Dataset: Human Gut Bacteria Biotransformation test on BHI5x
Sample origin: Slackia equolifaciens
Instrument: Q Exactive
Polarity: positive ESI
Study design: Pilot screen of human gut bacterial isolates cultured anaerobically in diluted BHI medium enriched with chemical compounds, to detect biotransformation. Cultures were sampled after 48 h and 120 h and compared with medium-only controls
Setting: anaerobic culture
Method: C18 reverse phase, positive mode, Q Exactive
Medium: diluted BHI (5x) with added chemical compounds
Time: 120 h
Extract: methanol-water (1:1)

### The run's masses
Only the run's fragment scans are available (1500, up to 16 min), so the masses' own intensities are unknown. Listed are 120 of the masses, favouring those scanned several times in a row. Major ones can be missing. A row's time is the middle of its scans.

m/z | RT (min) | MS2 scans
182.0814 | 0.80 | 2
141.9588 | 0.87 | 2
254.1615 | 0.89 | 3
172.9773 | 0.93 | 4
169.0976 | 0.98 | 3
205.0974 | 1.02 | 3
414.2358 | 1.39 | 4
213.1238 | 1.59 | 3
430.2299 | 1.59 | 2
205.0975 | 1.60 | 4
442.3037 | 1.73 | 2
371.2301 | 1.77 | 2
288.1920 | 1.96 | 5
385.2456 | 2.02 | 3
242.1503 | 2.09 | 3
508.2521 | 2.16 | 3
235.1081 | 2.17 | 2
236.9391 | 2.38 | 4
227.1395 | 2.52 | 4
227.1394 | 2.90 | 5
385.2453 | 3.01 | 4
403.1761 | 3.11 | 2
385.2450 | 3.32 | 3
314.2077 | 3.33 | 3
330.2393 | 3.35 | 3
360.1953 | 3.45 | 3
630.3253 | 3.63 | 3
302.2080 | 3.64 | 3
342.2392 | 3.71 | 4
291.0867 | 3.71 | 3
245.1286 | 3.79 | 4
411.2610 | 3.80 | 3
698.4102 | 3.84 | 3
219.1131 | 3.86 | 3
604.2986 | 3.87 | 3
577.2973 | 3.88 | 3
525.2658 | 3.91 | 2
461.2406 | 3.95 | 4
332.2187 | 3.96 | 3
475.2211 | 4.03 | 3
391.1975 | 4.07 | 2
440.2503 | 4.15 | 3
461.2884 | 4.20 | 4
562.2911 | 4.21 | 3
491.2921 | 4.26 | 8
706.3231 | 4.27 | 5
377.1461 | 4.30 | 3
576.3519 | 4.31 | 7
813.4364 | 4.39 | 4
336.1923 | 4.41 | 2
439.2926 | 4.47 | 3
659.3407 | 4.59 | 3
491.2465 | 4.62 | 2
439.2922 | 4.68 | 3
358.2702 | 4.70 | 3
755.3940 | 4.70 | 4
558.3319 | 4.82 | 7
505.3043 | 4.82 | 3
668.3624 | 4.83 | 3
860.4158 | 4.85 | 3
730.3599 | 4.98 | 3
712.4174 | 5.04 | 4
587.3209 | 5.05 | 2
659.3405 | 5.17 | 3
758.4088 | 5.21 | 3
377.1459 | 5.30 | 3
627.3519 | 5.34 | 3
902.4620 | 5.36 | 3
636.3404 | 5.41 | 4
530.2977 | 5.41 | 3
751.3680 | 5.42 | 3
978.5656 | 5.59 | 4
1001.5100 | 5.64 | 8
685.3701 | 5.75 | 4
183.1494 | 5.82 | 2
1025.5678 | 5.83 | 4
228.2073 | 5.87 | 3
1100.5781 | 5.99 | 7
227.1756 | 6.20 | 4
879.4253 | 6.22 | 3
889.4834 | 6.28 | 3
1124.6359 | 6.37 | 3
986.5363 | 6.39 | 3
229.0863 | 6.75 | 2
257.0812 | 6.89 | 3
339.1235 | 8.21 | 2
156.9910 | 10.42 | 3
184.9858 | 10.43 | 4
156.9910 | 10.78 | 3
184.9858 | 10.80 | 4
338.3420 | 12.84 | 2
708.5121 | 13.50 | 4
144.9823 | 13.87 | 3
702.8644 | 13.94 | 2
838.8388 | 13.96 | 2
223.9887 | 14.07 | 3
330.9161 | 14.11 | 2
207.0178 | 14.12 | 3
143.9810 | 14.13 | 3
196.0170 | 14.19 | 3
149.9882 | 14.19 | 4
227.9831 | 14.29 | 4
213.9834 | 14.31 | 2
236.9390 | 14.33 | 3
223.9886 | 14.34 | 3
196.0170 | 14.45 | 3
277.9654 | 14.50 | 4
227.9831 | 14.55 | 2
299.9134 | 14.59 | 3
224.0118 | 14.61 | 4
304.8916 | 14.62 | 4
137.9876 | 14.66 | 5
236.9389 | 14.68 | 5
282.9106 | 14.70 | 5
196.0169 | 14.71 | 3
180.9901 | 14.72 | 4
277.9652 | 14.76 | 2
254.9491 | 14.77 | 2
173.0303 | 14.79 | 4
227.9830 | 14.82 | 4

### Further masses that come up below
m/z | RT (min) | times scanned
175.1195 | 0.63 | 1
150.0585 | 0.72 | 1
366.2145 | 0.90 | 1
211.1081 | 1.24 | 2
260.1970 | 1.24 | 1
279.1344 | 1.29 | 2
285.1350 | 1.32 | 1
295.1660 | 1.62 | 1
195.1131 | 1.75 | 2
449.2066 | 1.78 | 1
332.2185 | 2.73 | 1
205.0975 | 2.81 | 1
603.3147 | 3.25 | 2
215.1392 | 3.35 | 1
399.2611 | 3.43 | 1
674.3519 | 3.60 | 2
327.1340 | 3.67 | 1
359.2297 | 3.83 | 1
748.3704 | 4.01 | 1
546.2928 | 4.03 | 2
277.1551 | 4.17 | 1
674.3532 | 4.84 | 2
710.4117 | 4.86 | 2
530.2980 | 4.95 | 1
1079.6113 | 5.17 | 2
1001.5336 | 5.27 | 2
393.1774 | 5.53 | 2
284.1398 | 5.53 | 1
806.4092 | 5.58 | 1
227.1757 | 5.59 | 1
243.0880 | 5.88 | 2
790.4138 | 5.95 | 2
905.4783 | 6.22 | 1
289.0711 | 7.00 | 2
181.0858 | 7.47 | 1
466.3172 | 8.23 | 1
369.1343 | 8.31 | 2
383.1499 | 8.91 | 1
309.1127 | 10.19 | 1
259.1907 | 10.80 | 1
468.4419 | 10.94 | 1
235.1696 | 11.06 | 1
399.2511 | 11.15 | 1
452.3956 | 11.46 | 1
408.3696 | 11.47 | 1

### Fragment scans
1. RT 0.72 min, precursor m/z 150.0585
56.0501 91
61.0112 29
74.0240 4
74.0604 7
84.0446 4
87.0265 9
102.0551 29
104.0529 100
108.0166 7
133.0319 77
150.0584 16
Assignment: C5H11NO2S, seen as [M+H]+. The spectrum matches Methionine, CSCCC(N)C(=O)O (MSI level 2). (Organic acids and derivatives > Carboxylic acids and derivatives).
Fragment ions:
  56.0501 = C3H6N+ loss of C2H6O2S
  61.0112 = C2H5S+ loss of C3H7NO2
  74.0240 = C2H4NO2+ loss of C3H8S
  74.0604 = C3H8NO+ loss of C2H4OS
  84.0446 = C4H6NO+
  87.0265 = C4H7S+ loss of CH5NO2
  102.0551 = C4H8NO2+ loss of CH4S
  104.0529 = C4H10NS+ loss of CH2O2
  133.0319 = C5H9O2S+ loss of NH3
  150.0584 = C5H12NO2S+ precursor

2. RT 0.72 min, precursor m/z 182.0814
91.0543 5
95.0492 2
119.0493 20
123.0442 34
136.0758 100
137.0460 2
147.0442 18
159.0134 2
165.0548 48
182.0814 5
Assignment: [M+H]+, C9H11NO3, NC(Cc1ccc(O)cc1)C(=O)O, Tyrosine [level 2]. (Organic acids and derivatives / Carboxylic acids and derivatives).
Fragment ions:
  91.0543 = C7H7+ loss of C2H5NO3
  95.0492 = C6H7O+ loss of C3H5NO2
  119.0493 = C8H7O+ loss of CH5NO2
  123.0442 = C7H7O2+ loss of C2H5NO
  136.0758 = C8H10NO+ loss of CH2O2
  147.0442 = C9H7O2+ loss of H2O + NH3
  165.0548 = C9H9O3+ loss of NH3
  182.0814 = C9H12NO3+ precursor

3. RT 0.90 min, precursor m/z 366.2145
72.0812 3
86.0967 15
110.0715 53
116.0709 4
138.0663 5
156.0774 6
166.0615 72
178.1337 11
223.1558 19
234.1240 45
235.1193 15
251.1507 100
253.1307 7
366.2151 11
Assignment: [M+H]+ of C17H27N5O4; a weak lead is CC(C)CC(N)C(=O)NC(Cc1cnc[nH]1)C(=O)N1CCCC1C(=O)O or something close to it. (p = 0.53).
Fragment ions:
  86.0967 = C5H12N+
  110.0715 = C5H8N3+
  116.0709 = C5H10NO2+
  138.0663 = C6H8N3O+
  156.0774 = C6H10N3O2+
  166.0615 = C7H8N3O2+
  178.1337 = C10H16N3+
  223.1558 = C11H19N4O+
  234.1240 = C12H16N3O2+
  235.1193 = C11H15N4O2+
  251.1507 = C12H19N4O2+
  253.1307 = C11H17N4O3+
  366.2151 = C17H28N5O4+ precursor
Chance of each structure for C17H27N5O4 [M+H]+:
  CC(C)CC(N)C(=O)NC(Cc1cnc[nH]1)C(=O)N1CCCC1C(=O)O (0.39)
  CCC(C)C(N)C(=O)NC(Cc1cnc[nH]1)C(=O)N1CCCC1C(=O)O (0.17)
  other (0.44)

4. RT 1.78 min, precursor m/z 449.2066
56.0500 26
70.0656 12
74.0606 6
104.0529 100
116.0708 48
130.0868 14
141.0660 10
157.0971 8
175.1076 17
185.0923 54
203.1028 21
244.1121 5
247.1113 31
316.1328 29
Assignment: [M+H]+ of C18H32N4O7S; a weak lead is CSCCC(NC(=O)C(NC(=O)C(N)C(C)O)C(C)O)C(=O)N1CCCC1C(=O)O or something close to it. (p = 0.56). Class: Carboxylic acids and derivatives.
Fragment ions:
  56.0500 = C3H6N+
  70.0656 = C4H8N+
  74.0606 = C3H8NO+
  104.0529 = C4H10NS+
  116.0708 = C5H10NO2+
  130.0868 = C6H12NO2+
  141.0660 = C6H9N2O2+
  157.0971 = C7H13N2O2+
  175.1076 = C7H15N2O3+
  185.0923 = C8H13N2O3+
  203.1028 = C8H15N2O4+
  247.1113 = C10H19N2O3S+
  316.1328 = C13H22N3O4S+

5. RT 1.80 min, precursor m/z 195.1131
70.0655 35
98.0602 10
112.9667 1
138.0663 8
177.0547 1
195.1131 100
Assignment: [M+H]+ of C10H14N2O2; a weak lead is O=C1C2CCCN2C(=O)C2CCCN12 or something close to it. (p = 0.61). Class: Carboxylic acids and derivatives.
Fragment ions:
  70.0655 = C4H8N+
  98.0602 = C5H8NO+ loss of C5H7NO
  195.1131 = C10H15N2O2+ precursor

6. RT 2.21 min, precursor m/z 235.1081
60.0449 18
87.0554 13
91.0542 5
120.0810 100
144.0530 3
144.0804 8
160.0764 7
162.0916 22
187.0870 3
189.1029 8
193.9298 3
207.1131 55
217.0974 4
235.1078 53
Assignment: [M+H]+ of C12H14N2O3; a weak lead is CYCLO(-PHE-SER), O=C1NC(Cc2ccccc2)C(=O)NC1CO or something close to it. (p = 0.63). Class: Carboxylic acids and derivatives.
Fragment ions:
  60.0449 = C2H6NO+
  87.0554 = C3H7N2O+
  91.0542 = C7H7+
  120.0810 = C8H10N+
  144.0804 = C10H10N+ loss of C2H5NO3
  160.0764 = C10H10NO+ loss of C2H5NO2
  162.0916 = C10H12NO+ loss of C2H3NO2
  189.1029 = C11H13N2O+ loss of CH2O2
  207.1131 = C11H15N2O2+ loss of CO
  217.0974 = C12H13N2O2+ loss of H2O
  235.1078 = C12H15N2O3+ precursor

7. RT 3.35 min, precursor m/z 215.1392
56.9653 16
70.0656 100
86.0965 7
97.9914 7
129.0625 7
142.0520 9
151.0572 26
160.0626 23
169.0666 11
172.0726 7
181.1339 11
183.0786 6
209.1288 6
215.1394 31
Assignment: [M+H]+ of C10H18N2O3; a weak lead is H-Pro-Val-OH, CC(C)C(NC(=O)C1CCCN1)C(=O)O or something close to it. (p = 0.53). Class: Carboxylic acids and derivatives.
Fragment ions:
  70.0656 = C4H8N+
  86.0965 = C5H12N+
  215.1394 = C10H19N2O3+ precursor

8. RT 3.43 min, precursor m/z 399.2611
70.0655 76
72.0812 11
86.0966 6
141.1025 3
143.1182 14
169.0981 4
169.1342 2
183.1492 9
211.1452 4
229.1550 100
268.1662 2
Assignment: [M+H]+ of C19H34N4O5; a weak lead is CCC(C)C(NC(=O)C1CCCN1C(=O)C(NC(=O)C(C)N)C(C)C)C(=O)O or something close to it. (p = 0.52).
Fragment ions:
  70.0655 = C4H8N+
  72.0812 = C4H10N+
  86.0966 = C5H12N+
  143.1182 = C7H15N2O+
  183.1492 = C10H19N2O+
  211.1452 = C11H19N2O2+
  229.1550 = C11H21N2O3+
Chance of each structure for C19H34N4O5 [M+H]+:
  CCC(C)C(NC(=O)C1CCCN1C(=O)C(NC(=O)C(C)N)C(C)C)C(=O)O (0.36)
  CC(C)CC(NC(=O)C1CCCN1C(=O)C(NC(=O)C(C)N)C(C)C)C(=O)O (in silico) (0.03)
  other (0.61)

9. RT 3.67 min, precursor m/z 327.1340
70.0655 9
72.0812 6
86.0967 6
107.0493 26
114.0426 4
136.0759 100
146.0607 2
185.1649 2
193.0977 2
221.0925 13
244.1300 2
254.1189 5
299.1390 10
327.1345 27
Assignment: [M+H]+ of C18H18N2O4; probably O=C1NC(Cc2ccc(O)cc2)C(=O)NC1Cc1ccc(O)cc1 or a near isomer. (p = 0.78). Class: Carboxylic acids and derivatives.
Fragment ions:
  70.0655 = C4H8N+
  72.0812 = C4H10N+
  86.0967 = C5H12N+
  107.0493 = C7H7O+
  136.0759 = C8H10NO+
  221.0925 = C11H13N2O3+
  299.1390 = C17H19N2O3+ loss of CO
  327.1345 = C18H19N2O4+ precursor

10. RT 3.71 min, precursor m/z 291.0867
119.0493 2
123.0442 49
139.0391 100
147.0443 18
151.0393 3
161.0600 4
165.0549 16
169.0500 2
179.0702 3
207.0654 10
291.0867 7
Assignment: epicatechin, C15H14O6, [M+H]+, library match (level 2). SMILES c1c(O)cc(O)c2c1OC(c1ccc(O)c(O)c1)C(O)C2 The spectrum does not separate it from 3`,4,4`,5,7-Pentahydroxyflavan (Oc1cc(O)c2c(c1)OC(c1ccc(O)c(O)c1)CC2O). Class: Flavonoids.
Fragment ions:
  119.0493 = C8H7O+
  123.0442 = C7H7O2+
  139.0391 = C7H7O3+
  147.0443 = C9H7O2+
  151.0393 = C8H7O3+
  161.0600 = C10H9O2+
  165.0549 = C9H9O3+
  169.0500 = C8H9O4+
  179.0702 = C10H11O3+
  207.0654 = C11H11O4+ loss of C4H4O2
  291.0867 = C15H15O6+ precursor

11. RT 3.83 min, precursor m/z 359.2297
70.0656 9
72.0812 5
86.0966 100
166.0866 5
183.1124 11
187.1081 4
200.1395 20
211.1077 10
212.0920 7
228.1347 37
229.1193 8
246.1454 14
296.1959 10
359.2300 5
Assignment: [M+H]+ of C16H30N4O5; a weak lead is Leu-Asn-Ile, CCC(C)C(NC(=O)C(CC(N)=O)NC(=O)C(N)CC(C)C)C(=O)O or something close to it. (p = 0.52).
Fragment ions:
  70.0656 = C4H8N+
  72.0812 = C4H10N+
  86.0966 = C5H12N+
  166.0866 = C9H12NO2+
  183.1124 = C9H15N2O2+
  187.1081 = C8H15N2O3+
  200.1395 = C9H18N3O2+
  211.1077 = C10H15N2O3+
  212.0920 = C10H14NO4+
  228.1347 = C10H18N3O3+
  229.1193 = C10H17N2O4+
  246.1454 = C10H20N3O4+
  359.2300 = C16H31N4O5+ precursor
Chance of each structure for C16H30N4O5 [M+H]+:
  Leu-Asn-Ile, CCC(C)C(NC(=O)C(CC(N)=O)NC(=O)C(N)CC(C)C)C(=O)O (0.17)
  Ile-Asn-Ile, CCC(C)C(N)C(=O)NC(CC(N)=O)C(=O)NC(C(=O)O)C(C)CC (0.12)
  Ile-Asn-Leu, CCC(C)C(N)C(=O)NC(CC(N)=O)C(=O)NC(CC(C)C)C(=O)O (0.07)
  Leu-Asn-Leu, CC(C)CC(N)C(=O)NC(CC(N)=O)C(=O)NC(CC(C)C)C(=O)O (0.06)
  other (0.58)

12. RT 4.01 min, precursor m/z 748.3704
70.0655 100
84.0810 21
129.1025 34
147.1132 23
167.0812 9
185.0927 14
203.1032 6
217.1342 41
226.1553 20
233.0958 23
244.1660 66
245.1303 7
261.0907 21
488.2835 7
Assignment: [M+H]+ of C35H53N7O9S; probably CSCCC(NC(=O)C(N)CCC(=O)O)C(=O)N1CCCC1C(=O)NC(Cc1ccccc1)C(=O)N1CCCC1C(=O)NC(CCCCN)C(=O)O or a near isomer. (p = 0.76). Class: Polypeptides.
Fragment ions:
  70.0655 = C4H8N+
  84.0810 = C5H10N+
  129.1025 = C6H13N2O+
  147.1132 = C6H15N2O2+
  167.0812 = C8H11N2O2+
  185.0927 = C8H13N2O3+
  203.1032 = C8H15N2O4+
  217.1342 = C13H17N2O+
  226.1553 = C11H20N3O2+
  244.1660 = C11H22N3O3+

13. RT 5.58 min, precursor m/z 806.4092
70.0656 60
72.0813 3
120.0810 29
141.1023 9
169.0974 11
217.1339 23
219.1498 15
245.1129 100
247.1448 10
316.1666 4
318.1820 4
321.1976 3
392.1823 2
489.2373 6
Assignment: [M+H]+ of C41H55N7O10; probably CC(NC(=O)C(NC(=O)C(N)Cc1ccccc1)C(C)C)C(=O)N1CCCC1C(=O)NC(Cc1ccccc1)C(=O)N1CCCC1C(=O)NC(CCC(=O)O)C(=O)O or a near isomer. (p = 0.74). Class: Carboxylic acids and derivatives.
Fragment ions:
  70.0656 = C4H8N+
  120.0810 = C8H10N+
  141.1023 = C7H13N2O+
  169.0974 = C8H13N2O2+
  217.1339 = C13H17N2O+
  219.1498 = C13H19N2O+
  245.1129 = C10H17N2O5+
  247.1448 = C14H19N2O2+
  316.1666 = C17H22N3O3+

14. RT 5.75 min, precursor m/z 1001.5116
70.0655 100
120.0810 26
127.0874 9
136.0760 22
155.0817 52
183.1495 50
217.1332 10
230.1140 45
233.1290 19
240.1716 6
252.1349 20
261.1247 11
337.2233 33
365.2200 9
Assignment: [M+H]+ of C50H68N10O12; a weak lead is CCC(C)C(NC(=O)C1CCCN1C(=O)CNC(=O)C1CCCN1C(=O)C(Cc1ccccc1)NC(=O)C1CCCN1C(=O)C(N)Cc1ccc(O)cc1)C(=O)N1CCCC1C(=O)NC(CC(N)=O)C(=O)O or something close to it. (p = 0.51).
Fragment ions:
  70.0655 = C4H8N+
  120.0810 = C8H10N+
  127.0874 = C6H11N2O+
  136.0760 = C8H10NO+
  155.0817 = C7H11N2O2+
  183.1495 = C10H19N2O+
  217.1332 = C13H17N2O+
  230.1140 = C9H16N3O4+
  233.1290 = C13H17N2O2+
  240.1716 = C12H22N3O2+
  252.1349 = C12H18N3O3+
  261.1247 = C14H17N2O3+
Chance of each structure for C50H68N10O12 [M+H]+:
  CCC(C)C(NC(=O)C1CCCN1C(=O)CNC(=O)C1CCCN1C(=O)C(Cc1ccccc1)NC(=O)C1CCCN1C(=O)C(N)Cc1ccc(O)cc1)C(=O)N1CCCC1C(=O)NC(CC(N)=O)C(=O)O (0.41)
  other (0.59)

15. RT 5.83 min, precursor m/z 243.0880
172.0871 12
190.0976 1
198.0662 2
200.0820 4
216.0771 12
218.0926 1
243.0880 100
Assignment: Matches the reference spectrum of lumichrome. Formula C12H10N4O2, ion [M+H]+, structure Cc1cc2nc3nc(O)nc(O)c3nc2cc1C. (Pteridines and derivatives).
Fragment ions:
  172.0871 = C10H10N3+ loss of C2HNO2
  198.0662 = C11H8N3O+ loss of CH3NO
  200.0820 = C11H10N3O+ loss of HNCO
  216.0771 = C11H10N3O2+ loss of HCN
  243.0880 = C12H11N4O2+ precursor

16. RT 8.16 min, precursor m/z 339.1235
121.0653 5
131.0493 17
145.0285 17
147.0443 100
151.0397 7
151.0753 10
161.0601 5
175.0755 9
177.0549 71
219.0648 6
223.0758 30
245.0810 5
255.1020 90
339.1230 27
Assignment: Putatively Demethoxycurcumin (C20H18O5, [M+H]+): COc1cc(C=CC(=O)CC(=O)C=Cc2ccc(O)cc2)ccc1O. Compound class: Phenylpropanoids and polyketides > Diarylheptanoids.
Fragment ions:
  121.0653 = C8H9O+ (*C=Cc1ccc(O)cc1)
  131.0493 = C9H7O+
  145.0285 = C9H5O2+
  147.0443 = C9H7O2+ coumaroyl acylium
  151.0397 = C8H7O3+
  151.0753 = C9H11O2+
  161.0601 = C10H9O2+ (*CC(=O)C=Cc1ccc(O)cc1)
  175.0755 = C11H11O2+
  177.0549 = C10H9O3+ feruloyl acylium
  219.0648 = C12H11O4+ (*C(=O)CC(=O)C=Cc1ccc(O)c(OC)c1)
  223.0758 = C15H11O2+
  255.1020 = C16H15O3+ loss of C4H4O2
  339.1230 = C20H19O5+ precursor

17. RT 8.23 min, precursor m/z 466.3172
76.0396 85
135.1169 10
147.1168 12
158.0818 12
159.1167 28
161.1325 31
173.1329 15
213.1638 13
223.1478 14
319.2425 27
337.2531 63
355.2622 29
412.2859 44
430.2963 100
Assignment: [M+H]+ of C26H43NO6; best candidate, uncertain: glycohyocholic acid, CC(CCC(=O)NCC(=O)O)C1CCC2C3C(O)C(O)C4CC(O)CCC4(C)C3CCC12C. (p = 0.67). Class: Steroids and steroid derivatives.
Fragment ions:
  76.0396 = C2H6NO2+
  135.1169 = C10H15+
  147.1168 = C11H15+
  158.0818 = C7H12NO3+
  159.1167 = C12H15+
  161.1325 = C12H17+
  173.1329 = C13H17+
  213.1638 = C16H21+
  223.1478 = C17H19+
  319.2425 = C24H31+
  337.2531 = C24H33O+
  412.2859 = C26H38NO3+ loss of 3 H2O
  430.2963 = C26H40NO4+ loss of 2 H2O
Chance of each structure for C26H43NO6 [M+H]+:
  glycohyocholic acid, CC(CCC(=O)NCC(=O)O)C1CCC2C3C(O)C(O)C4CC(O)CCC4(C)C3CCC12C (0.67)
  other (0.33)

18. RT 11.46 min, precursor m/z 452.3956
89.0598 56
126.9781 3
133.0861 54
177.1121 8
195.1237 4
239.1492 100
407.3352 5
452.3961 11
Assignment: [M+NH4]+ of C24H50O6; probably CCCCCCCCCCCCCCOCCOCCOCCOCCOCCO or a near isomer. (p = 0.74). Class: Organooxygen compounds.
Fragment ions:
  239.1492 = C10H23O6+
  452.3961 = C24H54NO6+ precursor

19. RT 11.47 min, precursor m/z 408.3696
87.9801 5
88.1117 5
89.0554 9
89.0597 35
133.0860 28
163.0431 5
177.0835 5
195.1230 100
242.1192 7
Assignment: [M+NH4]+ of C22H46O5; a weak lead is 2-[2-[2-(2-tetradecoxyethoxy)ethoxy]ethoxy]ethanol, CCCCCCCCCCCCCCOCCOCCOCCOCCO or something close to it. (p = 0.59). Class: Organooxygen compounds. A better scan would help confirm this.
Fragment ions:
  195.1230 = C8H19O5+

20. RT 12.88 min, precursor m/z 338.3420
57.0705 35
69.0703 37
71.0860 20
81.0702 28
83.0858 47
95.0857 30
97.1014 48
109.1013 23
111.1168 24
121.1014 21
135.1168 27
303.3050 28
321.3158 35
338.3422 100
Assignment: C22H43NO, seen as [M+H]+: FA 22:1 amide. Class: fatty acid amide.
Fragment ions:
  57.0705 = C4H9+
  69.0703 = C5H9+
  71.0860 = C5H11+
  81.0702 = C6H9+
  83.0858 = C6H11+
  95.0857 = C7H11+
  97.1014 = C7H13+
  109.1013 = C8H13+
  111.1168 = C8H15+
  121.1014 = C9H13+
  135.1168 = C10H15+
  303.3050 = C22H39+ loss of H2O + NH3
  321.3158 = C22H41O+ loss of NH3
  338.3422 = C22H44NO+ precursor

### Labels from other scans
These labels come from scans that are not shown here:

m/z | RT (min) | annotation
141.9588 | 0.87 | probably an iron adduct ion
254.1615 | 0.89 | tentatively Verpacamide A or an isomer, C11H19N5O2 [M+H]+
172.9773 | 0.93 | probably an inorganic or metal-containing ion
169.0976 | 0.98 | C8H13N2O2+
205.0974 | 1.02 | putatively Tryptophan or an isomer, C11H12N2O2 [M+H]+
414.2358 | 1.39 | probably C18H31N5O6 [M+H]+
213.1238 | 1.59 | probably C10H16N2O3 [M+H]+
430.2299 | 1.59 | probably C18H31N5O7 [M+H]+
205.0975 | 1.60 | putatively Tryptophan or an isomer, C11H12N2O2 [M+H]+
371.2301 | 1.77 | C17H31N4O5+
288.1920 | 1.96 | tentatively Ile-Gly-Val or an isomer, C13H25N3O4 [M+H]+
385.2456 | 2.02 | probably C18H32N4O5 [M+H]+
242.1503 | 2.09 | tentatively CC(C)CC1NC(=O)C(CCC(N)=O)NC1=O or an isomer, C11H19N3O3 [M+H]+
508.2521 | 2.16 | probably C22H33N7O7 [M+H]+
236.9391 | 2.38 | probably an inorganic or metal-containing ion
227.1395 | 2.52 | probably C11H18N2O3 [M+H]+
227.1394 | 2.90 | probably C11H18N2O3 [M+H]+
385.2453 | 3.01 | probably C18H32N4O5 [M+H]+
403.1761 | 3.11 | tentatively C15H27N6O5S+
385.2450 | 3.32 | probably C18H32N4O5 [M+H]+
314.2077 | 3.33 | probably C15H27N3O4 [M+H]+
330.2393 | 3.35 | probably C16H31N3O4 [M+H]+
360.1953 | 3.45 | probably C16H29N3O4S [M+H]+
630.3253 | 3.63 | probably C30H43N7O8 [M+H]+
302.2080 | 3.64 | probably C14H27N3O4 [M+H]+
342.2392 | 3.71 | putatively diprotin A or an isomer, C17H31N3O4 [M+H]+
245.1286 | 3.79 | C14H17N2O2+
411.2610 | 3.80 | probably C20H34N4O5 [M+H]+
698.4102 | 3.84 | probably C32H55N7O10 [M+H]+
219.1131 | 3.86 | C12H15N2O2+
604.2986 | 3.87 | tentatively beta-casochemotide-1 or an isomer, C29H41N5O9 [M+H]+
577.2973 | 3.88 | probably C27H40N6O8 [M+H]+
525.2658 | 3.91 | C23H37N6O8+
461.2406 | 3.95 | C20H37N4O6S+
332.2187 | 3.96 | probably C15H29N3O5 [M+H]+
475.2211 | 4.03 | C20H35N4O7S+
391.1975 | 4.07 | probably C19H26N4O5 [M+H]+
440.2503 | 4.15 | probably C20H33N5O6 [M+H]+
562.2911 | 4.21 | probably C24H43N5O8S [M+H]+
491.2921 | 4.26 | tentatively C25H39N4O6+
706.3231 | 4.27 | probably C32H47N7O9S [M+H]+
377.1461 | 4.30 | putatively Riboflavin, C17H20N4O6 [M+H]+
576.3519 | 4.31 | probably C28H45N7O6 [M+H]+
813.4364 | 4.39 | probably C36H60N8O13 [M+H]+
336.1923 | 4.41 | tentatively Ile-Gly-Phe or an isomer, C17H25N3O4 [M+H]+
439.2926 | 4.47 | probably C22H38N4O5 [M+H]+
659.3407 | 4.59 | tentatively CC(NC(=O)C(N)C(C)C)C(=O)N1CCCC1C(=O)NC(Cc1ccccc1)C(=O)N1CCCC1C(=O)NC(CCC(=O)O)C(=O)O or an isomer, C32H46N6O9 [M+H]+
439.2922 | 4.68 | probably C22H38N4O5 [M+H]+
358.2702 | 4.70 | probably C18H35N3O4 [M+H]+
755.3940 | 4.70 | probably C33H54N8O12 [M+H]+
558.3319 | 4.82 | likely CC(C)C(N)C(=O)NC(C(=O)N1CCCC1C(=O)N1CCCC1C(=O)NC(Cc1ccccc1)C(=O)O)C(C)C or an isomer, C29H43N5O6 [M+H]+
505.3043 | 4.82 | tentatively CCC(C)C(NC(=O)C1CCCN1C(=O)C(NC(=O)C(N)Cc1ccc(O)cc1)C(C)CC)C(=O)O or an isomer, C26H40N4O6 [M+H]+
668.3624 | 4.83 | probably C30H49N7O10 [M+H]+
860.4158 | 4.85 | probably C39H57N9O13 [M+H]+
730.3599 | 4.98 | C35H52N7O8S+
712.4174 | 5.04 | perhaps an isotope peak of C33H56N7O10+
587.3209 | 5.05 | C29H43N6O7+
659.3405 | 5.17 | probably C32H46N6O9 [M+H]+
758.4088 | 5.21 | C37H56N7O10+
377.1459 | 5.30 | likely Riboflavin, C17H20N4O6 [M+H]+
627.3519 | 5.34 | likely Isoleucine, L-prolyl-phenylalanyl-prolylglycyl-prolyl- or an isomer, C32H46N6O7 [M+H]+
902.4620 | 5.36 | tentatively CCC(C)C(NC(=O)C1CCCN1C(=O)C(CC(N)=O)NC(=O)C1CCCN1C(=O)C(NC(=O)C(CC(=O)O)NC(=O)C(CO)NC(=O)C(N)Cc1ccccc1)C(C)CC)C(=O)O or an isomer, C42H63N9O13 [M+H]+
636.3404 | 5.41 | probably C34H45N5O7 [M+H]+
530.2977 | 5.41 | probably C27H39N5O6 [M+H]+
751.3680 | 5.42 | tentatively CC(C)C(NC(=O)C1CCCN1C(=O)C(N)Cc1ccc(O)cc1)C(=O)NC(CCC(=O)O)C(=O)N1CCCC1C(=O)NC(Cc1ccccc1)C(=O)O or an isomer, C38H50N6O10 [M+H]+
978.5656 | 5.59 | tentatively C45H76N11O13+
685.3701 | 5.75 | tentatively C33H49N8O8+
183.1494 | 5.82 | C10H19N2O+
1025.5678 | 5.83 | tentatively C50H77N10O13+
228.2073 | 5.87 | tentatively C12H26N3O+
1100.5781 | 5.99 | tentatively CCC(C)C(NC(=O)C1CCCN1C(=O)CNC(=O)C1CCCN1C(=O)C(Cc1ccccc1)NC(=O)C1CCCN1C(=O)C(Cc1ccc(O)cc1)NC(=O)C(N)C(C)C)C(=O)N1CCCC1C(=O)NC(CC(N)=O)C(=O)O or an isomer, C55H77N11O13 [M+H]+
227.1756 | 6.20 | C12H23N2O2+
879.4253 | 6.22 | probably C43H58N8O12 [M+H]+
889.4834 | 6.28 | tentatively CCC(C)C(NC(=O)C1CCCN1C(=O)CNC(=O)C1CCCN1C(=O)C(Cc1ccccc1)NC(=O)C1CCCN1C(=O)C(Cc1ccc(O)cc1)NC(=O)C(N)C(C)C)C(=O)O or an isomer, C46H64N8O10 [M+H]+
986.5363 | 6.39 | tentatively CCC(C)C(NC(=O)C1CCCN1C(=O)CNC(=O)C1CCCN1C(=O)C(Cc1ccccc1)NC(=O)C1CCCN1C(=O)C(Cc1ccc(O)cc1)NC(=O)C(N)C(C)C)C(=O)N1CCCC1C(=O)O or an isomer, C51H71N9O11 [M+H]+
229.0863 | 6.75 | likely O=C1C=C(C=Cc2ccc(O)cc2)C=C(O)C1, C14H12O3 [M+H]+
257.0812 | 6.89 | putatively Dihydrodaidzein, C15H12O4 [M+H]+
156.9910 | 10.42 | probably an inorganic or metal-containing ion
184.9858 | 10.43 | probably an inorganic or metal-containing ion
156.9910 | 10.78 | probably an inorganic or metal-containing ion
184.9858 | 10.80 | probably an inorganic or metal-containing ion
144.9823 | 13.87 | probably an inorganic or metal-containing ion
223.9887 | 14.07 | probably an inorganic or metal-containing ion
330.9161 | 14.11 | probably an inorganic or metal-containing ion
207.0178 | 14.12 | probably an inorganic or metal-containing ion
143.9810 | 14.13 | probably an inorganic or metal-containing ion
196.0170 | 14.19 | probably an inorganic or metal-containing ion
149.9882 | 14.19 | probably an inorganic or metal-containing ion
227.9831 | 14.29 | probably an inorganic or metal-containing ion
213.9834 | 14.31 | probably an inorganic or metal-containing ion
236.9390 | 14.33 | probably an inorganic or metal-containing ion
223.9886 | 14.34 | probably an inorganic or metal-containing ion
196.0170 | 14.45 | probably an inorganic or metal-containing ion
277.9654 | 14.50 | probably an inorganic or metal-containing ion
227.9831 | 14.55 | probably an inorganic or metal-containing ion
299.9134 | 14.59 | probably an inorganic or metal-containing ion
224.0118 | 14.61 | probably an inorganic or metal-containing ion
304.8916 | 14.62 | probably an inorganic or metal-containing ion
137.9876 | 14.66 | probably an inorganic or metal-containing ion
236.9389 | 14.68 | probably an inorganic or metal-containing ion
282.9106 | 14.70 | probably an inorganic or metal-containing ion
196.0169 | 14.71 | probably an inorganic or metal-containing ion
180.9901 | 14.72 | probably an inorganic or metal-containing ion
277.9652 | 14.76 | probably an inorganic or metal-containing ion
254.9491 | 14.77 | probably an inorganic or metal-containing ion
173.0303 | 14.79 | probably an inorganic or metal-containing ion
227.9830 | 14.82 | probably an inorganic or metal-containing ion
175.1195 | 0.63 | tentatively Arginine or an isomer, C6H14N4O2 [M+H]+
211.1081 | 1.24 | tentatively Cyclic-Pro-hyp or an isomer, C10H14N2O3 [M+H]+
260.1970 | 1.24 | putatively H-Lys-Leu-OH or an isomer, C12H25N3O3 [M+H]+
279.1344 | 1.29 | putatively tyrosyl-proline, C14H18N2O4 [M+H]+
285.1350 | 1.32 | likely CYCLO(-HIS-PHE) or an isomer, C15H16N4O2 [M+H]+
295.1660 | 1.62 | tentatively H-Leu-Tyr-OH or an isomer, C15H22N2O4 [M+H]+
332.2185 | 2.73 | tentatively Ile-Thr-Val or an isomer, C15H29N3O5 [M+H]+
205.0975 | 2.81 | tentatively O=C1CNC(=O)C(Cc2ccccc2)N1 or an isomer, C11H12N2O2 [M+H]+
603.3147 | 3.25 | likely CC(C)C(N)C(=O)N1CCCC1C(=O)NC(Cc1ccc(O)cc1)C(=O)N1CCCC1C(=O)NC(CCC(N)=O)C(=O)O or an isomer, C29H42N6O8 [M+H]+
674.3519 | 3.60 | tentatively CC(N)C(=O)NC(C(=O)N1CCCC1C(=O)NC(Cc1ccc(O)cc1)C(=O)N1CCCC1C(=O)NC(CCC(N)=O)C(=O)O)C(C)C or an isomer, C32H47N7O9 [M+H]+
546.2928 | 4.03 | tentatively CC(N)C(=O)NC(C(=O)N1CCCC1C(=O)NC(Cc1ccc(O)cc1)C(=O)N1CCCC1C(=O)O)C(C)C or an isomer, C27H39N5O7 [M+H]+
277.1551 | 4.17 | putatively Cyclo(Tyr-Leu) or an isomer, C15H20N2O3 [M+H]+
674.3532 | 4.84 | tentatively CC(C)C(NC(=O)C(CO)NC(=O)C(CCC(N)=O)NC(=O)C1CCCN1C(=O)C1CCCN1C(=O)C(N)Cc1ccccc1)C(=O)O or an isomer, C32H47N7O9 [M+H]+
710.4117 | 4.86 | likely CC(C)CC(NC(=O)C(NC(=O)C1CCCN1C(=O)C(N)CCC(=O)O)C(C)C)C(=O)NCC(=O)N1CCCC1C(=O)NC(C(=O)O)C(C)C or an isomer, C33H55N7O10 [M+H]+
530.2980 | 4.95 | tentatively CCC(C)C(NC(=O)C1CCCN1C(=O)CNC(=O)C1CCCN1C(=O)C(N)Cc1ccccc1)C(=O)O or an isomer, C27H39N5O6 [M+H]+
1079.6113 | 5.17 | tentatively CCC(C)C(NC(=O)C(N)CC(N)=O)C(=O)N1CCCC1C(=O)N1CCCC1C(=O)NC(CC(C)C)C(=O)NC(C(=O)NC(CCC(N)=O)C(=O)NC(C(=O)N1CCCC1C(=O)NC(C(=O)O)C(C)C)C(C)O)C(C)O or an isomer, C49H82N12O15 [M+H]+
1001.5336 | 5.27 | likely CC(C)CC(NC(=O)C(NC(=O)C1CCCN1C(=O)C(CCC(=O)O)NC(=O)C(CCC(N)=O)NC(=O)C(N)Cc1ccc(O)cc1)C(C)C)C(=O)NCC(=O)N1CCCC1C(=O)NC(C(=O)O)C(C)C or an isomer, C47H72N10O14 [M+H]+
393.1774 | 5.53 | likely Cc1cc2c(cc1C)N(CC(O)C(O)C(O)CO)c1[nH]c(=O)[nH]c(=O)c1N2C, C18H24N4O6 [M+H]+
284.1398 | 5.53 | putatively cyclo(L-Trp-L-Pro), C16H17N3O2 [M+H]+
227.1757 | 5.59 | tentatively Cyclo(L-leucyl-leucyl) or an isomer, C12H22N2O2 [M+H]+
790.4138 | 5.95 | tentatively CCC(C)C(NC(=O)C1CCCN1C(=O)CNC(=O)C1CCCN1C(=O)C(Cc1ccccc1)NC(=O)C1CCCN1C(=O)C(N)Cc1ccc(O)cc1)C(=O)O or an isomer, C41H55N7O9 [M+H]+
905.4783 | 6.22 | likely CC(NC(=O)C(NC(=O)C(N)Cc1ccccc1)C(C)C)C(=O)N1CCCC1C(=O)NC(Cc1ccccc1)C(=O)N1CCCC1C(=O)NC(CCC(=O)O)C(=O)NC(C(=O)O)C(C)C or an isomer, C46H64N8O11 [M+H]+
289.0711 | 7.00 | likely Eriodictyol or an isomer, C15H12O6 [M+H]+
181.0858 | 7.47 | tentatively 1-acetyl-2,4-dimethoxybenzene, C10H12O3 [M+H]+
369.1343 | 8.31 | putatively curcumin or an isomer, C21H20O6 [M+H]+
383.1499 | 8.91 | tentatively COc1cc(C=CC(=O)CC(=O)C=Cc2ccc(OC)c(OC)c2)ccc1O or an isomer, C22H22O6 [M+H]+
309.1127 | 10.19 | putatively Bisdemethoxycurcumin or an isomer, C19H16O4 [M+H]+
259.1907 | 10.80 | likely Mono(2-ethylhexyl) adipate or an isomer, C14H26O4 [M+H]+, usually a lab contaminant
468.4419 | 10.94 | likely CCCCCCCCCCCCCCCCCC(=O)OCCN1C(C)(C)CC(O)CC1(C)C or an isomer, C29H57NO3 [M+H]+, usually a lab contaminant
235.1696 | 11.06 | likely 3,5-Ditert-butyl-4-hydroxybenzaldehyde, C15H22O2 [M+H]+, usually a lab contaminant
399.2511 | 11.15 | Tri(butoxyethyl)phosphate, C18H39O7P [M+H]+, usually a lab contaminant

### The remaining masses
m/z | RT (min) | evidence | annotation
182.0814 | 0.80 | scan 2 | putatively Tyrosine, C9H11NO3 [M+H]+
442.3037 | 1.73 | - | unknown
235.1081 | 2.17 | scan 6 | tentatively CYCLO(-PHE-SER) or an isomer, C12H14N2O3 [M+H]+
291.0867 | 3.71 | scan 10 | putatively epicatechin or an isomer, C15H14O6 [M+H]+
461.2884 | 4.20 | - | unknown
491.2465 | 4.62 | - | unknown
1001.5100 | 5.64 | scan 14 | tentatively CCC(C)C(NC(=O)C1CCCN1C(=O)CNC(=O)C1CCCN1C(=O)C(Cc1ccccc1)NC(=O)C1CCCN1C(=O)C(N)Cc1ccc(O)cc1)C(=O)N1CCCC1C(=O)NC(CC(N)=O)C(=O)O or an isomer, C50H68N10O12 [M+H]+
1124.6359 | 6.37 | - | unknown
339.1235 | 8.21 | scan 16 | putatively Demethoxycurcumin, C20H18O5 [M+H]+
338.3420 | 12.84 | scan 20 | putatively FA 22:1 amide, C22H43NO [M+H]+, usually a lab contaminant
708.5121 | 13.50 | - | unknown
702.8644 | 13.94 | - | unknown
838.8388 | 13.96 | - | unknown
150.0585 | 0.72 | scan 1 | putatively Methionine, C5H11NO2S [M+H]+
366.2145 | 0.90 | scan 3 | tentatively CC(C)CC(N)C(=O)NC(Cc1cnc[nH]1)C(=O)N1CCCC1C(=O)O or an isomer, C17H27N5O4 [M+H]+
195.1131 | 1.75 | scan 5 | tentatively O=C1C2CCCN2C(=O)C2CCCN12 or an isomer, C10H14N2O2 [M+H]+
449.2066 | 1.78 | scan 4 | tentatively CSCCC(NC(=O)C(NC(=O)C(N)C(C)O)C(C)O)C(=O)N1CCCC1C(=O)O or an isomer, C18H32N4O7S [M+H]+
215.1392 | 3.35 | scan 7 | tentatively H-Pro-Val-OH or an isomer, C10H18N2O3 [M+H]+
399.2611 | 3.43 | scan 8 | tentatively CCC(C)C(NC(=O)C1CCCN1C(=O)C(NC(=O)C(C)N)C(C)C)C(=O)O or an isomer, C19H34N4O5 [M+H]+
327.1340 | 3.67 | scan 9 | likely O=C1NC(Cc2ccc(O)cc2)C(=O)NC1Cc1ccc(O)cc1 or an isomer, C18H18N2O4 [M+H]+
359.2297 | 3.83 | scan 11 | tentatively Leu-Asn-Ile or an isomer, C16H30N4O5 [M+H]+
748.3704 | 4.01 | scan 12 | likely CSCCC(NC(=O)C(N)CCC(=O)O)C(=O)N1CCCC1C(=O)NC(Cc1ccccc1)C(=O)N1CCCC1C(=O)NC(CCCCN)C(=O)O or an isomer, C35H53N7O9S [M+H]+
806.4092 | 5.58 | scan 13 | likely CC(NC(=O)C(NC(=O)C(N)Cc1ccccc1)C(C)C)C(=O)N1CCCC1C(=O)NC(Cc1ccccc1)C(=O)N1CCCC1C(=O)NC(CCC(=O)O)C(=O)O or an isomer, C41H55N7O10 [M+H]+
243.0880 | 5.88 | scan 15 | putatively lumichrome, C12H10N4O2 [M+H]+
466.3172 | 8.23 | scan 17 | tentatively glycohyocholic acid, C26H43NO6 [M+H]+
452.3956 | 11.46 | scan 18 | likely CCCCCCCCCCCCCCOCCOCCOCCOCCOCCO or an isomer, C24H50O6 [M+NH4]+, usually a lab contaminant
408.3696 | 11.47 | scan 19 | tentatively 2-[2-[2-(2-tetradecoxyethoxy)ethoxy]ethoxy]ethanol or an isomer, C22H46O5 [M+NH4]+, usually a lab contaminant

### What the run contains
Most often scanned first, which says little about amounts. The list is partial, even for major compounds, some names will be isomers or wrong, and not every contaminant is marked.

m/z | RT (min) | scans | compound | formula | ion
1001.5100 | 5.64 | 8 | tentatively CCC(C)C(NC(=O)C1CCCN1C(=O)CNC(=O)C1CCCN1C(=O)C(Cc1ccccc1)NC(=O)C1CCCN1C(=O)C(N)Cc1ccc(O)cc1)C(=O)N1CCCC1C(=O)NC(CC(N)=O)C(=O)O or an isomer | C50H68N10O12 | [M+H]+
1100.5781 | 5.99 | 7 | tentatively CCC(C)C(NC(=O)C1CCCN1C(=O)CNC(=O)C1CCCN1C(=O)C(Cc1ccccc1)NC(=O)C1CCCN1C(=O)C(Cc1ccc(O)cc1)NC(=O)C(N)C(C)C)C(=O)N1CCCC1C(=O)NC(CC(N)=O)C(=O)O or an isomer | C55H77N11O13 | [M+H]+
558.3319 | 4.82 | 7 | likely CC(C)C(N)C(=O)NC(C(=O)N1CCCC1C(=O)N1CCCC1C(=O)NC(Cc1ccccc1)C(=O)O)C(C)C or an isomer | C29H43N5O6 | [M+H]+
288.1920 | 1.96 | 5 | tentatively Ile-Gly-Val or an isomer | C13H25N3O4 | [M+H]+
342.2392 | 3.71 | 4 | putatively diprotin A or an isomer | C17H31N3O4 | [M+H]+
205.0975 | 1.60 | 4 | putatively Tryptophan or an isomer | C11H12N2O2 | [M+H]+
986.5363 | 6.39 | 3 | tentatively CCC(C)C(NC(=O)C1CCCN1C(=O)CNC(=O)C1CCCN1C(=O)C(Cc1ccccc1)NC(=O)C1CCCN1C(=O)C(Cc1ccc(O)cc1)NC(=O)C(N)C(C)C)C(=O)N1CCCC1C(=O)O or an isomer | C51H71N9O11 | [M+H]+
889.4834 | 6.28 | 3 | tentatively CCC(C)C(NC(=O)C1CCCN1C(=O)CNC(=O)C1CCCN1C(=O)C(Cc1ccccc1)NC(=O)C1CCCN1C(=O)C(Cc1ccc(O)cc1)NC(=O)C(N)C(C)C)C(=O)O or an isomer | C46H64N8O10 | [M+H]+
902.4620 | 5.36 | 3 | tentatively CCC(C)C(NC(=O)C1CCCN1C(=O)C(CC(N)=O)NC(=O)C1CCCN1C(=O)C(NC(=O)C(CC(=O)O)NC(=O)C(CO)NC(=O)C(N)Cc1ccccc1)C(C)CC)C(=O)O or an isomer | C42H63N9O13 | [M+H]+
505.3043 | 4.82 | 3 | tentatively CCC(C)C(NC(=O)C1CCCN1C(=O)C(NC(=O)C(N)Cc1ccc(O)cc1)C(C)CC)C(=O)O or an isomer | C26H40N4O6 | [M+H]+
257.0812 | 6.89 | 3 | putatively Dihydrodaidzein | C15H12O4 | [M+H]+
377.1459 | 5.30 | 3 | likely Riboflavin | C17H20N4O6 | [M+H]+
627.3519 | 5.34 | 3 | likely Isoleucine, L-prolyl-phenylalanyl-prolylglycyl-prolyl- or an isomer | C32H46N6O7 | [M+H]+
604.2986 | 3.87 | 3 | tentatively beta-casochemotide-1 or an isomer | C29H41N5O9 | [M+H]+
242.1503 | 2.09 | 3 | tentatively CC(C)CC1NC(=O)C(CCC(N)=O)NC1=O or an isomer | C11H19N3O3 | [M+H]+
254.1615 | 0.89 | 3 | tentatively Verpacamide A or an isomer | C11H19N5O2 | [M+H]+
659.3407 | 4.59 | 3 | tentatively CC(NC(=O)C(N)C(C)C)C(=O)N1CCCC1C(=O)NC(Cc1ccccc1)C(=O)N1CCCC1C(=O)NC(CCC(=O)O)C(=O)O or an isomer | C32H46N6O9 | [M+H]+
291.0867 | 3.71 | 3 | putatively epicatechin or an isomer | C15H14O6 | [M+H]+
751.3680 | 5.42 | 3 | tentatively CC(C)C(NC(=O)C1CCCN1C(=O)C(N)Cc1ccc(O)cc1)C(=O)NC(CCC(=O)O)C(=O)N1CCCC1C(=O)NC(Cc1ccccc1)C(=O)O or an isomer | C38H50N6O10 | [M+H]+
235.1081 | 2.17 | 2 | tentatively CYCLO(-PHE-SER) or an isomer | C12H14N2O3 | [M+H]+
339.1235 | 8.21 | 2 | putatively Demethoxycurcumin | C20H18O5 | [M+H]+
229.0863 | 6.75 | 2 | likely O=C1C=C(C=Cc2ccc(O)cc2)C=C(O)C1 | C14H12O3 | [M+H]+
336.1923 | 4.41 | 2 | tentatively Ile-Gly-Phe or an isomer | C17H25N3O4 | [M+H]+
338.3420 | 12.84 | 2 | putatively FA 22:1 amide, usually a lab contaminant | C22H43NO | [M+H]+
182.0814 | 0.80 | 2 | putatively Tyrosine | C9H11NO3 | [M+H]+
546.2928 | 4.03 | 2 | tentatively CC(N)C(=O)NC(C(=O)N1CCCC1C(=O)NC(Cc1ccc(O)cc1)C(=O)N1CCCC1C(=O)O)C(C)C or an isomer | C27H39N5O7 | [M+H]+
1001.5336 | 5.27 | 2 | likely CC(C)CC(NC(=O)C(NC(=O)C1CCCN1C(=O)C(CCC(=O)O)NC(=O)C(CCC(N)=O)NC(=O)C(N)Cc1ccc(O)cc1)C(C)C)C(=O)NCC(=O)N1CCCC1C(=O)NC(C(=O)O)C(C)C or an isomer | C47H72N10O14 | [M+H]+
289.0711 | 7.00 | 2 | likely Eriodictyol or an isomer | C15H12O6 | [M+H]+
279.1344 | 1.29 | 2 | putatively tyrosyl-proline | C14H18N2O4 | [M+H]+
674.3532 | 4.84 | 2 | tentatively CC(C)C(NC(=O)C(CO)NC(=O)C(CCC(N)=O)NC(=O)C1CCCN1C(=O)C1CCCN1C(=O)C(N)Cc1ccccc1)C(=O)O or an isomer | C32H47N7O9 | [M+H]+
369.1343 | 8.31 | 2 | putatively curcumin or an isomer | C21H20O6 | [M+H]+
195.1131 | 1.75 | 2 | tentatively O=C1C2CCCN2C(=O)C2CCCN12 or an isomer | C10H14N2O2 | [M+H]+
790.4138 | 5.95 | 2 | tentatively CCC(C)C(NC(=O)C1CCCN1C(=O)CNC(=O)C1CCCN1C(=O)C(Cc1ccccc1)NC(=O)C1CCCN1C(=O)C(N)Cc1ccc(O)cc1)C(=O)O or an isomer | C41H55N7O9 | [M+H]+
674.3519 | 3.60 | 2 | tentatively CC(N)C(=O)NC(C(=O)N1CCCC1C(=O)NC(Cc1ccc(O)cc1)C(=O)N1CCCC1C(=O)NC(CCC(N)=O)C(=O)O)C(C)C or an isomer | C32H47N7O9 | [M+H]+
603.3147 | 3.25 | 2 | likely CC(C)C(N)C(=O)N1CCCC1C(=O)NC(Cc1ccc(O)cc1)C(=O)N1CCCC1C(=O)NC(CCC(N)=O)C(=O)O or an isomer | C29H42N6O8 | [M+H]+
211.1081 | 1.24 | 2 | tentatively Cyclic-Pro-hyp or an isomer | C10H14N2O3 | [M+H]+
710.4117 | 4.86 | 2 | likely CC(C)CC(NC(=O)C(NC(=O)C1CCCN1C(=O)C(N)CCC(=O)O)C(C)C)C(=O)NCC(=O)N1CCCC1C(=O)NC(C(=O)O)C(C)C or an isomer | C33H55N7O10 | [M+H]+
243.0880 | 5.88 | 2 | putatively lumichrome | C12H10N4O2 | [M+H]+
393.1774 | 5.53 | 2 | likely Cc1cc2c(cc1C)N(CC(O)C(O)C(O)CO)c1[nH]c(=O)[nH]c(=O)c1N2C | C18H24N4O6 | [M+H]+
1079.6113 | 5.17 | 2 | tentatively CCC(C)C(NC(=O)C(N)CC(N)=O)C(=O)N1CCCC1C(=O)N1CCCC1C(=O)NC(CC(C)C)C(=O)NC(C(=O)NC(CCC(N)=O)C(=O)NC(C(=O)N1CCCC1C(=O)NC(C(=O)O)C(C)C)C(C)O)C(C)O or an isomer | C49H82N12O15 | [M+H]+
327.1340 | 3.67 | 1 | likely O=C1NC(Cc2ccc(O)cc2)C(=O)NC1Cc1ccc(O)cc1 or an isomer | C18H18N2O4 | [M+H]+
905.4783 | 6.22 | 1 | likely CC(NC(=O)C(NC(=O)C(N)Cc1ccccc1)C(C)C)C(=O)N1CCCC1C(=O)NC(Cc1ccccc1)C(=O)N1CCCC1C(=O)NC(CCC(=O)O)C(=O)NC(C(=O)O)C(C)C or an isomer | C46H64N8O11 | [M+H]+
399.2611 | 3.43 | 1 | tentatively CCC(C)C(NC(=O)C1CCCN1C(=O)C(NC(=O)C(C)N)C(C)C)C(=O)O or an isomer | C19H34N4O5 | [M+H]+
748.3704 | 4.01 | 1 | likely CSCCC(NC(=O)C(N)CCC(=O)O)C(=O)N1CCCC1C(=O)NC(Cc1ccccc1)C(=O)N1CCCC1C(=O)NC(CCCCN)C(=O)O or an isomer | C35H53N7O9S | [M+H]+
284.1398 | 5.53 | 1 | putatively cyclo(L-Trp-L-Pro) | C16H17N3O2 | [M+H]+
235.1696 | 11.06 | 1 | likely 3,5-Ditert-butyl-4-hydroxybenzaldehyde, usually a lab contaminant | C15H22O2 | [M+H]+
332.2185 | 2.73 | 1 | tentatively Ile-Thr-Val or an isomer | C15H29N3O5 | [M+H]+
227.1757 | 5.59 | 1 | tentatively Cyclo(L-leucyl-leucyl) or an isomer | C12H22N2O2 | [M+H]+
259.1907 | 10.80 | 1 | likely Mono(2-ethylhexyl) adipate or an isomer, usually a lab contaminant | C14H26O4 | [M+H]+
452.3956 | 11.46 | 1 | likely CCCCCCCCCCCCCCOCCOCCOCCOCCOCCO or an isomer, usually a lab contaminant | C24H50O6 | [M+NH4]+
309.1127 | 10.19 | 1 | putatively Bisdemethoxycurcumin or an isomer | C19H16O4 | [M+H]+
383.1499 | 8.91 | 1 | tentatively COc1cc(C=CC(=O)CC(=O)C=Cc2ccc(OC)c(OC)c2)ccc1O or an isomer | C22H22O6 | [M+H]+
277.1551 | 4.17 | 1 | putatively Cyclo(Tyr-Leu) or an isomer | C15H20N2O3 | [M+H]+
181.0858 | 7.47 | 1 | tentatively 1-acetyl-2,4-dimethoxybenzene | C10H12O3 | [M+H]+
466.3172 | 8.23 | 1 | tentatively glycohyocholic acid | C26H43NO6 | [M+H]+
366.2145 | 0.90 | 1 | tentatively CC(C)CC(N)C(=O)NC(Cc1cnc[nH]1)C(=O)N1CCCC1C(=O)O or an isomer | C17H27N5O4 | [M+H]+
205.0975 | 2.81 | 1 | tentatively O=C1CNC(=O)C(Cc2ccccc2)N1 or an isomer | C11H12N2O2 | [M+H]+
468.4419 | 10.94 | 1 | likely CCCCCCCCCCCCCCCCCC(=O)OCCN1C(C)(C)CC(O)CC1(C)C or an isomer, usually a lab contaminant | C29H57NO3 | [M+H]+
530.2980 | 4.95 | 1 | tentatively CCC(C)C(NC(=O)C1CCCN1C(=O)CNC(=O)C1CCCN1C(=O)C(N)Cc1ccccc1)C(=O)O or an isomer | C27H39N5O6 | [M+H]+
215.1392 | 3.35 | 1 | tentatively H-Pro-Val-OH or an isomer | C10H18N2O3 | [M+H]+
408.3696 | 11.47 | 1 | tentatively 2-[2-[2-(2-tetradecoxyethoxy)ethoxy]ethoxy]ethanol or an isomer, usually a lab contaminant | C22H46O5 | [M+NH4]+
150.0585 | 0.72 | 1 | putatively Methionine | C5H11NO2S | [M+H]+
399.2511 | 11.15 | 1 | Tri(butoxyethyl)phosphate, usually a lab contaminant | C18H39O7P | [M+H]+
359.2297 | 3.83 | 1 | tentatively Leu-Asn-Ile or an isomer | C16H30N4O5 | [M+H]+
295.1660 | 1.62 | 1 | tentatively H-Leu-Tyr-OH or an isomer | C15H22N2O4 | [M+H]+
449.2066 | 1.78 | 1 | tentatively CSCCC(NC(=O)C(NC(=O)C(N)C(C)O)C(C)O)C(=O)N1CCCC1C(=O)O or an isomer | C18H32N4O7S | [M+H]+
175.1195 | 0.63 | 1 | tentatively Arginine or an isomer | C6H14N4O2 | [M+H]+
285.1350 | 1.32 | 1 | likely CYCLO(-HIS-PHE) or an isomer | C15H16N4O2 | [M+H]+
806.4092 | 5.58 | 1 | likely CC(NC(=O)C(NC(=O)C(N)Cc1ccccc1)C(C)C)C(=O)N1CCCC1C(=O)NC(Cc1ccccc1)C(=O)N1CCCC1C(=O)NC(CCC(=O)O)C(=O)O or an isomer | C41H55N7O10 | [M+H]+
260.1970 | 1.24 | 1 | putatively H-Lys-Leu-OH or an isomer | C12H25N3O3 | [M+H]+